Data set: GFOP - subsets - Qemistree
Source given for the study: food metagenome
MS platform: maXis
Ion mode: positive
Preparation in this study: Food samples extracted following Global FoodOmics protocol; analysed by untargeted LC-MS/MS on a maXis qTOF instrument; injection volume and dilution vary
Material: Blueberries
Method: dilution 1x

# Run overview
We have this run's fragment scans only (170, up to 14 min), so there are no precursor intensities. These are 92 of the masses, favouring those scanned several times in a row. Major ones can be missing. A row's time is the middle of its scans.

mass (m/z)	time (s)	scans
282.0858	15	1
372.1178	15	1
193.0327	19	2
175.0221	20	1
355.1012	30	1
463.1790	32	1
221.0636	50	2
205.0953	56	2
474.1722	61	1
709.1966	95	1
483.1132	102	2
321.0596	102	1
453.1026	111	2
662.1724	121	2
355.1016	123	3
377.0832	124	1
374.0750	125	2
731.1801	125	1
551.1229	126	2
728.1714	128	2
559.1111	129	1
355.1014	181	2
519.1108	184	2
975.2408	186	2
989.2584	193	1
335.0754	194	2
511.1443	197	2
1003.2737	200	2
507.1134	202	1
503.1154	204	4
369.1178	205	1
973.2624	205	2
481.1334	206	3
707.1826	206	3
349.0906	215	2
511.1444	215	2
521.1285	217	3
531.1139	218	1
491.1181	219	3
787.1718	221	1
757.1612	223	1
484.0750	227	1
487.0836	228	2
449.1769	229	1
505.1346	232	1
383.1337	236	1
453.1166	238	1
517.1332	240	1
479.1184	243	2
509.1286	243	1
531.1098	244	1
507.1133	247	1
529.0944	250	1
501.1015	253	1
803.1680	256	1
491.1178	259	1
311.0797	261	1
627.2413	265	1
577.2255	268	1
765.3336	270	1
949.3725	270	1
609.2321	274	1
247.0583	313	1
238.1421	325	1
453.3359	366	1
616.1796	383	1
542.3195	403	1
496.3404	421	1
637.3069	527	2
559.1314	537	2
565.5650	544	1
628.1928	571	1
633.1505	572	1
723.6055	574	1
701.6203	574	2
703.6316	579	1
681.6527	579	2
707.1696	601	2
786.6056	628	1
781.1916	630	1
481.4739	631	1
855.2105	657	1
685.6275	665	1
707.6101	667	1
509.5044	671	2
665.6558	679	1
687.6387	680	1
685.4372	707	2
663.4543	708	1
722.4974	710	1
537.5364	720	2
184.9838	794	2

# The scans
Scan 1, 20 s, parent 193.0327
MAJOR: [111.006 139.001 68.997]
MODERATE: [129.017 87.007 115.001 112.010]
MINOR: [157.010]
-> Neutral formula C6H8O7 ([M+H]+); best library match Citric acid, SMILES O=C(O)CC(O)(CC(=O)O)C(=O)O. Class: Organic acids and derivatives > Carboxylic acids and derivatives.
Assigned peaks:
- m/z 68.997 C3HO2+
- m/z 87.007 C3H3O3+
- m/z 111.006 C5H3O3+
- m/z 115.001 C4H3O4+ loss of C2H6O3
- m/z 129.017 C5H5O4+ loss of CH2O2 + H2O

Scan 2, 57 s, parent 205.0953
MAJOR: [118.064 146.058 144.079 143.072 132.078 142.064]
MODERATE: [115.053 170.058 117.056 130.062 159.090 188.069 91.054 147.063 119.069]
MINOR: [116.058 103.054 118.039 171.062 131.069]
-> [M+H]+, C11H12N2O2, NC(Cc1c[nH]c2ccccc12)C(=O)O, Tryptophan [level 2]. (Organoheterocyclic compounds > Indoles and derivatives).
Assigned peaks:
- m/z 91.054 C7H7+
- m/z 115.053 C9H7+ loss of C2H6N2O2
- m/z 118.064 C8H8N+ (piece *c1c[nH]c2ccccc12)
- m/z 130.062 C9H8N+ indolylmethyl (quinolinium)
- m/z 132.078 C9H10N+ (piece *Cc1c[nH]c2ccccc12)
- m/z 142.064 C10H8N+ loss of CH5NO2
- m/z 144.079 C10H10N+ loss of CH3NO2
- m/z 146.058 C9H8NO+ loss of C2H5NO
- m/z 159.090 C10H11N2+ tryptophan immonium
- m/z 170.058 C11H8NO+ loss of H2O + NH3
- m/z 188.069 C11H10NO2+ loss of NH3

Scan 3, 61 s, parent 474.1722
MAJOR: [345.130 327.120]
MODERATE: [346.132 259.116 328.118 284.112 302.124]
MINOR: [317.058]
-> [M+H]+ of C20H23N7O7, probably Folinic acid, Nc1nc(=O)c2c([nH]1)NCC(CNc1ccc(C(=O)NC(CCC(=O)O)C(=O)O)cc1)N2C=O. Estimated probability 0.74. Likely class: Carboxylic acids and derivatives.
Ranked candidates for C20H23N7O7 [M+H]+:
- 0.74 Folinic acid, Nc1nc(=O)c2c([nH]1)NCC(CNc1ccc(C(=O)NC(CCC(=O)O)C(=O)O)cc1)N2C=O
- 0.05 CN1C(=O)c2nc(N)nc(=O)n2CC1CNc1ccc(C(=O)NC(CCC(=O)O)C(=O)O)cc1
- 0.03 10-Formyltetrahydrofolate, Nc1nc2c(c(=O)[nH]1)NC(CN(C=O)c1ccc(C(=O)NC(CCC(=O)O)C(=O)O)cc1)CN2
- 0.18 not listed
Assigned peaks:
- m/z 317.058 C12H9N6O5+
- m/z 328.118 C19H14N5O+

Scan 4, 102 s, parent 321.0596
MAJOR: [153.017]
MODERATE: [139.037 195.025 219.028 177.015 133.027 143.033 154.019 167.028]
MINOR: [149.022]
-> [M+H]+ of C15H12O8; a weak lead is Dihydromyricetin, O=C1c2c(O)cc(O)cc2OC(c2cc(O)c(O)c(O)c2)C1O or something close to it. Estimated probability 0.57.
Assigned peaks:
- m/z 133.027 C8H5O2+
- m/z 139.037 C7H7O3+
- m/z 143.033 C6H7O4+
- m/z 149.022 C8H5O3+
- m/z 153.017 C7H5O4+
- m/z 177.015 C9H5O4+
- m/z 195.025 C9H7O5+
- m/z 219.028 C11H7O5+

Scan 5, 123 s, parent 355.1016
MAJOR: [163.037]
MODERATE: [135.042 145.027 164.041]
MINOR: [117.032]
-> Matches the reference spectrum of Chlorogenic Acid. Formula C16H18O9, ion [M+H]+, structure O=C(C=Cc1ccc(O)c(O)c1)OC1CC(O)(C(=O)O)CC(O)C1O. Alternative with the same formula: Cryptochlorogenic acid (O=C(C=Cc1ccc(O)c(O)c1)OC1C(O)CC(O)(C(=O)O)CC1O). Class: Organooxygen compounds.
Assigned peaks:
- m/z 117.032 C8H5O+
- m/z 135.042 C8H7O2+
- m/z 145.027 C9H5O2+
- m/z 163.037 C9H7O3+

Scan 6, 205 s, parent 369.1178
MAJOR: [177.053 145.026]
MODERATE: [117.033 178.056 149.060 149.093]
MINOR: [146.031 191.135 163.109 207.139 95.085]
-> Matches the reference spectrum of 4-Feruloylquinic acid. Formula C17H20O9, ion [M+H]+, structure COc1cc(C=CC(=O)OC2C(O)CC(O)(C(=O)O)CC2O)ccc1O. Could also be 3-O-Feruloylquinic acid (COc1cc(C=CC(=O)OC2CC(O)(C(=O)O)CC(O)C2O)ccc1O). (Organooxygen compounds).
Assigned peaks:
- m/z 117.033 C8H5O+
- m/z 145.026 C9H5O2+
- m/z 177.053 C10H9O3+

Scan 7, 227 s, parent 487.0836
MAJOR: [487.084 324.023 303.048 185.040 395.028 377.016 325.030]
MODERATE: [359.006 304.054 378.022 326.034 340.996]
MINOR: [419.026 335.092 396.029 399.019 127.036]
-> [M+Na]+ of C21H20O12: Hyperoside, O=c1c(OC2OC(CO)C(O)C(O)C2O)c(-c2ccc(O)c(O)c2)oc2cc(O)cc(O)c12, or an isomer much like it. Estimated probability 0.95. Likely class: Flavonoids.
Ranked candidates for C21H20O12 [M+Na]+:
- 0.41 Hyperoside, O=c1c(OC2OC(CO)C(O)C(O)C2O)c(-c2ccc(O)c(O)c2)oc2cc(O)cc(O)c12
- 0.04 Spiraeoside, O=c1c(O)c(-c2ccc(OC3OC(CO)C(O)C(O)C3O)c(O)c2)oc2cc(O)cc(O)c12
- 0.55 not listed
Assigned peaks:
- m/z 185.040 C6H10NaO5+
- m/z 303.048 C15H11O7+
- m/z 487.084 C21H20NaO12+ (precursor)

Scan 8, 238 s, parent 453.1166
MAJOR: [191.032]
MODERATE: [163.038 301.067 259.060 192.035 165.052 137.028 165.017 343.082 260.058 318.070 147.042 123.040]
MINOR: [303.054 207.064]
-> [M+H]+ of C24H20O9; best candidate, uncertain: Cinchonain-Ib, O=C1CC(c2ccc(O)c(O)c2)c2c(cc(O)c3c2OC(c2ccc(O)c(O)c2)C(O)C3)O1. Estimated probability 0.63. Likely class: Flavonoids.
Ranked candidates for C24H20O9 [M+H]+:
- 0.63 Cinchonain-Ib, O=C1CC(c2ccc(O)c(O)c2)c2c(cc(O)c3c2OC(c2ccc(O)c(O)c2)C(O)C3)O1
- 0.05 cinchonain Id, O=C1CC(c2ccc(O)c(O)c2)c2c(O)cc3c(c2O1)CC(O)C(c1ccc(O)c(O)c1)O3
- 0.04 O=C1CC(c2ccc(O)c(O)c2)c2c(cc3c(c2O)CC(O)C(c2ccc(O)c(O)c2)O3)O1
- 0.28 not listed
Assigned peaks:
- m/z 147.042 C9H7O2+
- m/z 163.038 C9H7O3+
- m/z 165.017 C8H5O4+
- m/z 165.052 C9H9O3+
- m/z 191.032 C10H7O4+
- m/z 207.064 C11H11O4+
- m/z 301.067 C16H13O6+

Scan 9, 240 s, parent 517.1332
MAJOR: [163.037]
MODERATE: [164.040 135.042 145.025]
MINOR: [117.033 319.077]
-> [M+H]+ of C25H24O12: Isochlorogenic acid A, O=C(C=Cc1ccc(O)c(O)c1)OC1CC(O)(C(=O)O)CC(OC(=O)C=Cc2ccc(O)c(O)c2)C1O, or an isomer much like it. Estimated probability 0.94. Likely class: Organooxygen compounds.
Ranked candidates for C25H24O12 [M+H]+:
- 0.21 Isochlorogenic acid A, O=C(C=Cc1ccc(O)c(O)c1)OC1CC(O)(C(=O)O)CC(OC(=O)C=Cc2ccc(O)c(O)c2)C1O
- 0.17 3,4-di-O-caffeoylquinic acid, O=C(C=Cc1ccc(O)c(O)c1)OC1CC(O)(C(=O)O)CC(O)C1OC(=O)C=Cc1ccc(O)c(O)c1
- 0.13 Cynarin, O=C(C=Cc1ccc(O)c(O)c1)OC1CC(OC(=O)C=Cc2ccc(O)c(O)c2)(C(=O)O)CC(O)C1O
- 0.06 1,4-Dicaffeoylquinic acid, O=C(C=Cc1ccc(O)c(O)c1)OC1C(O)CC(OC(=O)C=Cc2ccc(O)c(O)c2)(C(=O)O)CC1O
- 0.43 not listed
Assigned peaks:
- m/z 135.042 C8H7O2+
- m/z 163.037 C9H7O3+

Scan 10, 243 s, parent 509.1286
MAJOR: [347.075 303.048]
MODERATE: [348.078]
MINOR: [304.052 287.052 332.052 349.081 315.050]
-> Tentative: Syringetin-3-O-glucoside (C23H24O13, [M+H]+), COc1cc(-c2oc3cc(O)cc(O)c3c(=O)c2OC2OC(CO)C(O)C(O)C2O)cc(OC)c1O, or a close isomer. Belongs to Phenylpropanoids and polyketides / Flavonoids.
Assigned peaks:
- m/z 287.052 C15H11O6+
- m/z 303.048 C15H11O7+
- m/z 347.075 C17H15O8+

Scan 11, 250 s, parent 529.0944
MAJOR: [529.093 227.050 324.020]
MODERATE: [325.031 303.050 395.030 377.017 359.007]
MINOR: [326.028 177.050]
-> [M+Na]+ of C23H22O13; a weak lead is Quercetin-3-O-glucosyl-6''-acetate, CC(=O)OCC1OC(Oc2c(-c3ccc(O)c(O)c3)oc3cc(O)cc(O)c3c2=O)C(O)C(O)C1O or something close to it. Estimated probability 0.53. Likely class: Flavonoids.
Assigned peaks:
- m/z 177.050 C8H10NaO3+
- m/z 227.050 C8H12NaO6+
- m/z 303.050 C8H15O12+
- m/z 395.030 C18H12NaO9+
- m/z 529.093 C23H22NaO13+ (precursor)

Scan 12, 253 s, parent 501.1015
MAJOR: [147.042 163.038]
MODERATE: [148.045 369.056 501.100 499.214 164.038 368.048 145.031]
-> [M+Na]+ of C22H22O12; a weak lead is Isorhamnetin-3-O-glucoside, COc1cc(-c2oc3cc(O)cc(O)c3c(=O)c2OC2OC(CO)C(O)C(O)C2O)ccc1O or something close to it. Another ion of the same compound would help confirm this. Estimated probability 0.57.
Assigned peaks:
- m/z 163.038 C9H7O3+
- m/z 501.100 C22H22NaO12+ (precursor)

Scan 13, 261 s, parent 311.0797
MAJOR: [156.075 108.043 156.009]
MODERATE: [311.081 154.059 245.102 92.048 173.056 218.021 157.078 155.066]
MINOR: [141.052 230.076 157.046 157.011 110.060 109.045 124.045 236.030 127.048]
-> [M+H]+ of C12H14N4O4S, probably Sulfadimethoxine, COc1cc(NS(=O)(=O)c2ccc(N)cc2)nc(OC)n1. Estimated probability 0.79. Likely class: Benzene and substituted derivatives.
Ranked candidates for C12H14N4O4S [M+H]+:
- 0.79 Sulfadimethoxine, COc1cc(NS(=O)(=O)c2ccc(N)cc2)nc(OC)n1
- 0.09 sulphamoprine, COc1cc(OC)nc(NS(=O)(=O)c2ccc(N)cc2)n1
- 0.05 Sulfadoxine, COc1ncnc(NS(=O)(=O)c2ccc(N)cc2)c1OC
- 0.07 not listed
Assigned peaks:
- m/z 92.048 C6H6N+ (piece *c1ccc(N)cc1)
- m/z 108.043 C6H6NO+
- m/z 154.059 C6H8N3O2+ (piece *Nc1cc(OC)nc(OC)n1)
- m/z 156.009 C6H6NO2S+ (piece *S(=O)(=O)c1ccc(N)cc1)
- m/z 156.075 C6H10N3O2+ (piece *Nc1cc(OC)nc(OC)n1)
- m/z 218.021 C6H8N3O4S+ (piece *S(=O)(=O)Nc1cc(OC)nc(OC)n1)
- m/z 245.102 C12H13N4O2+ loss of H2O2S
- m/z 311.081 C12H15N4O4S+ (precursor)

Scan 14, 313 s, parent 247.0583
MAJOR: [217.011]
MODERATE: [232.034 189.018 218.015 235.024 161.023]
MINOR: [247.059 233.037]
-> C13H10O5, seen as [M+H]+. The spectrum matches Isopimpinellin, COc1c2ccoc2c(OC)c2oc(=O)ccc12 (MSI level 2). No standard was run, so an isomer is possible. Class: Phenylpropanoids and polyketides / Coumarins and derivatives.
Assigned peaks:
- m/z 161.023 C9H5O3+ loss of C4H6O2
- m/z 247.059 C13H11O5+ (precursor)

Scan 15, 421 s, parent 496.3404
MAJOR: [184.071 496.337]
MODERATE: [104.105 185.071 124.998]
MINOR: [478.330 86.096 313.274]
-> LPC 16:0, C24H50NO7P, [M+H]+; lysophosphatidylcholine by its class-specific fragments.
Assigned peaks:
- m/z 86.096 C5H12N+
- m/z 104.105 C5H14NO+
- m/z 124.998 C2H6O4P+
- m/z 184.071 C5H15NO4P+
- m/z 496.337 C24H51NO7P+ (precursor)

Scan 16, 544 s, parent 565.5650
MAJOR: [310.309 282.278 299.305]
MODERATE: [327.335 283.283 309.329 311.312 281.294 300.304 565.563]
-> [M+H]+ of C36H72N2O2; a weak lead is N-[2-(hexadecanoylamino)ethyl]octadecanamide, CCCCCCCCCCCCCCCCCC(=O)NCCNC(=O)CCCCCCCCCCCCCCC or something close to it. Estimated probability 0.52. Likely class: Fatty Acyls.
Ranked candidates for C36H72N2O2 [M+H]+:
- 0.43 N-[2-(hexadecanoylamino)ethyl]octadecanamide, CCCCCCCCCCCCCCCCCC(=O)NCCNC(=O)CCCCCCCCCCCCCCC
- 0.57 not listed
Assigned peaks:
- m/z 281.294 C18H37N2+
- m/z 282.278 C18H36NO+
- m/z 299.305 C18H39N2O+
- m/z 310.309 C20H40NO+
- m/z 327.335 C20H43N2O+
- m/z 565.563 C36H73N2O2+ (precursor)

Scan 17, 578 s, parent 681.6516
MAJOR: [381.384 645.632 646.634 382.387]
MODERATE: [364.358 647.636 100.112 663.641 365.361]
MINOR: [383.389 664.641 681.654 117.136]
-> [M+H]+ of C42H84N2O4; a weak lead is CCCCCCC(O)CCCCCCCCCCC(=O)NCCCCCCNC(=O)CCCCCCCCCCC(O)CCCCCC or something close to it. Estimated probability 0.51. Likely class: Fatty Acyls.
Assigned peaks:
- m/z 100.112 C6H14N+
- m/z 381.384 C24H49N2O+

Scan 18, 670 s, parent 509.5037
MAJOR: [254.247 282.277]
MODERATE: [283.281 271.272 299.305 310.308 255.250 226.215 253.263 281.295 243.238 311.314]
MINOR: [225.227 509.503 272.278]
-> [M+H]+ of C32H64N2O2; a weak lead is N-[2-(tetradecanoylamino)ethyl]hexadecanamide, CCCCCCCCCCCCCCCC(=O)NCCNC(=O)CCCCCCCCCCCCC or something close to it. Estimated probability 0.50. Likely class: Fatty Acyls.
Assigned peaks:
- m/z 226.215 C14H28NO+
- m/z 253.263 C16H33N2+
- m/z 254.247 C16H32NO+
- m/z 271.272 C16H35N2O+
- m/z 282.277 C18H36NO+
- m/z 299.305 C18H39N2O+
- m/z 310.308 C20H40NO+
- m/z 509.503 C32H65N2O2+ (precursor)

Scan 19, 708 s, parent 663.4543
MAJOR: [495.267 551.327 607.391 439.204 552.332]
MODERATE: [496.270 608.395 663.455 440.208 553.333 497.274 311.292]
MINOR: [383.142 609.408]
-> [M+H]+ of Tris(2,4-di-tert-butylphenyl)phosphate (C42H63O4P); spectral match. CC(C)(C)c1ccc(OP(=O)(Oc2ccc(C(C)(C)C)cc2C(C)(C)C)Oc2ccc(C(C)(C)C)cc2C(C)(C)C)c(C(C)(C)C)c1. Class: Organic acids and derivatives > Organic phosphoric acids and derivatives.
Assigned peaks:
- m/z 551.327 C34H48O4P+
- m/z 607.391 C38H56O4P+ loss of C4H8

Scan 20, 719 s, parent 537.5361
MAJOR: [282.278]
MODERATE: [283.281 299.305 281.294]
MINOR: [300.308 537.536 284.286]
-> [M+H]+ of C34H68N2O2; a weak lead is N-[2-(hexadecanoylamino)ethyl]hexadecanamide, CCCCCCCCCCCCCCCC(=O)NCCNC(=O)CCCCCCCCCCCCCCC or something close to it. Estimated probability 0.68. Likely class: Fatty Acyls.
Assigned peaks:
- m/z 281.294 C18H37N2+
- m/z 282.278 C18H36NO+
- m/z 299.305 C18H39N2O+

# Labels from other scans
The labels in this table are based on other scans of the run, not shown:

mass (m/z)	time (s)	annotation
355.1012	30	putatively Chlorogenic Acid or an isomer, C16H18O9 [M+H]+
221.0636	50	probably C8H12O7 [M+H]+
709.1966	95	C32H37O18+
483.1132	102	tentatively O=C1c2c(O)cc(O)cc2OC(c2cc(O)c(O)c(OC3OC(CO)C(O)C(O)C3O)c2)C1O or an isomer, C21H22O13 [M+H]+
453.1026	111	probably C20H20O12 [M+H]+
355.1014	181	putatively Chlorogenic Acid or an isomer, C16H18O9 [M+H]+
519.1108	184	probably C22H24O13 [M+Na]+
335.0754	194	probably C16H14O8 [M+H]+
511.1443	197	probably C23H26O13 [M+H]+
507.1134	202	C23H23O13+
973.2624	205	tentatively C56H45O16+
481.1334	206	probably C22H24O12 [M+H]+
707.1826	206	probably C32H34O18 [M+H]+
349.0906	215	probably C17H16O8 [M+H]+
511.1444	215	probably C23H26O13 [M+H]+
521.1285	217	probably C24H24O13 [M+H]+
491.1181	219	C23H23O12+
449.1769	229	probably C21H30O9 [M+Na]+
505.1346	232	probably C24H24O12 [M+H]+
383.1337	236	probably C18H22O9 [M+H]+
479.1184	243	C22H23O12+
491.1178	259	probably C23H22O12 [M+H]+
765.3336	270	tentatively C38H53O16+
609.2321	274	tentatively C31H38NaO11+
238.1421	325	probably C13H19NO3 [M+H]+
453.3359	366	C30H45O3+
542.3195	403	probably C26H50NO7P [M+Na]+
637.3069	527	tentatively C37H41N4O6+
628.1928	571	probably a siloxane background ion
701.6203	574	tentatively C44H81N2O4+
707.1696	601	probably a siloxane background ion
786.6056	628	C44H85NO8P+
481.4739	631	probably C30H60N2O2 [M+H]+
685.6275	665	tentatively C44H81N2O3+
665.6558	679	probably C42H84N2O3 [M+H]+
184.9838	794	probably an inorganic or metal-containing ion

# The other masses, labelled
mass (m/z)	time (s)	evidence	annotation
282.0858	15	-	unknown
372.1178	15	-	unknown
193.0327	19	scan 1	putatively Citric acid, C6H8O7 [M+H]+
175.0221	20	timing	probably [M+H-H2O]+ of the molecule that gives 193.0327 (putatively Citric acid)
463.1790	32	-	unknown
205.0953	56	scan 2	putatively Tryptophan, C11H12N2O2 [M+H]+
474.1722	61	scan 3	likely Folinic acid, C20H23N7O7 [M+H]+
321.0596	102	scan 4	tentatively Dihydromyricetin or an isomer, C15H12O8 [M+H]+
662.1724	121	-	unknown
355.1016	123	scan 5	putatively Chlorogenic Acid or an isomer, C16H18O9 [M+H]+
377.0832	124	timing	probably [M+Na]+ of the molecule that gives 355.1016 (putatively Chlorogenic Acid or an isomer)
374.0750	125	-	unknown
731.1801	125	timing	probably [2M+Na]+ of the molecule that gives 355.1016 (putatively Chlorogenic Acid or an isomer)
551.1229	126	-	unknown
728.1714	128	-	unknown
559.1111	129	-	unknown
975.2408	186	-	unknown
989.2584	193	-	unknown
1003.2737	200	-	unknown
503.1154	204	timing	probably [M+Na]+ of the molecule that gives 481.1334 (C22H24O12)
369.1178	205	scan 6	putatively 4-Feruloylquinic acid or an isomer, C17H20O9 [M+H]+
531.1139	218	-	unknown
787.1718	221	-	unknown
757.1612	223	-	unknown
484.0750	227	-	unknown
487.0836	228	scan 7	Hyperoside or an isomer, C21H20O12 [M+Na]+
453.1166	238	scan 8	tentatively Cinchonain-Ib, C24H20O9 [M+H]+
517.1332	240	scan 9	Isochlorogenic acid A or an isomer, C25H24O12 [M+H]+
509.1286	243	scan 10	tentatively Syringetin-3-O-glucoside or an isomer, C23H24O13 [M+H]+
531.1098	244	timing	probably [M+Na]+ of the molecule that gives 509.1286 (tentatively Syringetin-3-O-glucoside or an isomer)
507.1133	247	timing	probably [M+H]+ of the molecule that gives 529.0944 (tentatively Quercetin-3-O-glucosyl-6''-acetate or an isomer)
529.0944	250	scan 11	tentatively Quercetin-3-O-glucosyl-6''-acetate or an isomer, C23H22O13 [M+Na]+
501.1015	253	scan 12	tentatively Isorhamnetin-3-O-glucoside or an isomer, C22H22O12 [M+Na]+
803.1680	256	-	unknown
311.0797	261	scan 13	likely Sulfadimethoxine, C12H14N4O4S [M+H]+, often an added standard
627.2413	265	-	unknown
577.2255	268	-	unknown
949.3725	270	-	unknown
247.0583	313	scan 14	putatively Isopimpinellin, C13H10O5 [M+H]+
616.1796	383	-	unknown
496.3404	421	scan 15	LPC 16:0, C24H50NO7P [M+H]+
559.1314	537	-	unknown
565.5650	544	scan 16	tentatively N-[2-(hexadecanoylamino)ethyl]octadecanamide or an isomer, C36H72N2O2 [M+H]+, usually a lab contaminant
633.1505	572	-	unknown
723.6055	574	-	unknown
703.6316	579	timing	probably [M+Na]+ of the molecule that gives 681.6527 (C42H84N2O4), usually a lab contaminant
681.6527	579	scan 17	tentatively CCCCCCC(O)CCCCCCCCCCC(=O)NCCCCCCNC(=O)CCCCCCCCCCC(O)CCCCCC or an isomer, C42H84N2O4 [M+H]+, usually a lab contaminant
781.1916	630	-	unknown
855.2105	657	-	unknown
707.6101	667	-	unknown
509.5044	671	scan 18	tentatively N-[2-(tetradecanoylamino)ethyl]hexadecanamide or an isomer, C32H64N2O2 [M+H]+, usually a lab contaminant
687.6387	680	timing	probably [M+Na]+ of the molecule that gives 665.6558 (C42H84N2O3)
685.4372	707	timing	probably [M+Na]+ of the molecule that gives 663.4543 (putatively Tris(2,4-di-tert-butylphenyl)phosphate), usually a lab contaminant
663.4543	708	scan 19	putatively Tris(2,4-di-tert-butylphenyl)phosphate, C42H63O4P [M+H]+, usually a lab contaminant
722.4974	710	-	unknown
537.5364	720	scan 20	tentatively N-[2-(hexadecanoylamino)ethyl]hexadecanamide or an isomer, C34H68N2O2 [M+H]+, usually a lab contaminant

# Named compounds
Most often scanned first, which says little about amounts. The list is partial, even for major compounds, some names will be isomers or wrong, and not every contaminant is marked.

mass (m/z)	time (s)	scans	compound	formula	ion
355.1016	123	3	putatively Chlorogenic Acid or an isomer	C16H18O9	[M+H]+
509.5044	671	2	tentatively N-[2-(tetradecanoylamino)ethyl]hexadecanamide or an isomer, usually a lab contaminant	C32H64N2O2	[M+H]+
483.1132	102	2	tentatively O=C1c2c(O)cc(O)cc2OC(c2cc(O)c(O)c(OC3OC(CO)C(O)C(O)C3O)c2)C1O or an isomer	C21H22O13	[M+H]+
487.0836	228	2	Hyperoside or an isomer	C21H20O12	[M+Na]+
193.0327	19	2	putatively Citric acid	C6H8O7	[M+H]+
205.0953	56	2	putatively Tryptophan	C11H12N2O2	[M+H]+
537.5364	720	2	tentatively N-[2-(hexadecanoylamino)ethyl]hexadecanamide or an isomer, usually a lab contaminant	C34H68N2O2	[M+H]+
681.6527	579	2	tentatively CCCCCCC(O)CCCCCCCCCCC(=O)NCCCCCCNC(=O)CCCCCCCCCCC(O)CCCCCC or an isomer, usually a lab contaminant	C42H84N2O4	[M+H]+
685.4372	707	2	putatively Tris(2,4-di-tert-butylphenyl)phosphate, usually a lab contaminant	C42H63O4P	probably [M+Na]+
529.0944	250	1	tentatively Quercetin-3-O-glucosyl-6''-acetate or an isomer	C23H22O13	[M+Na]+
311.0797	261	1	likely Sulfadimethoxine, often an added standard	C12H14N4O4S	[M+H]+
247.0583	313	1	putatively Isopimpinellin	C13H10O5	[M+H]+
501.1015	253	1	tentatively Isorhamnetin-3-O-glucoside or an isomer	C22H22O12	[M+Na]+
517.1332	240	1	Isochlorogenic acid A or an isomer	C25H24O12	[M+H]+
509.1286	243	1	tentatively Syringetin-3-O-glucoside or an isomer	C23H24O13	[M+H]+
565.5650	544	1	tentatively N-[2-(hexadecanoylamino)ethyl]octadecanamide or an isomer, usually a lab contaminant	C36H72N2O2	[M+H]+
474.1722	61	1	likely Folinic acid	C20H23N7O7	[M+H]+
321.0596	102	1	tentatively Dihydromyricetin or an isomer	C15H12O8	[M+H]+
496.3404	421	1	LPC 16:0	C24H50NO7P	[M+H]+
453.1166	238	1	tentatively Cinchonain-Ib	C24H20O9	[M+H]+
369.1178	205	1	putatively 4-Feruloylquinic acid or an isomer	C17H20O9	[M+H]+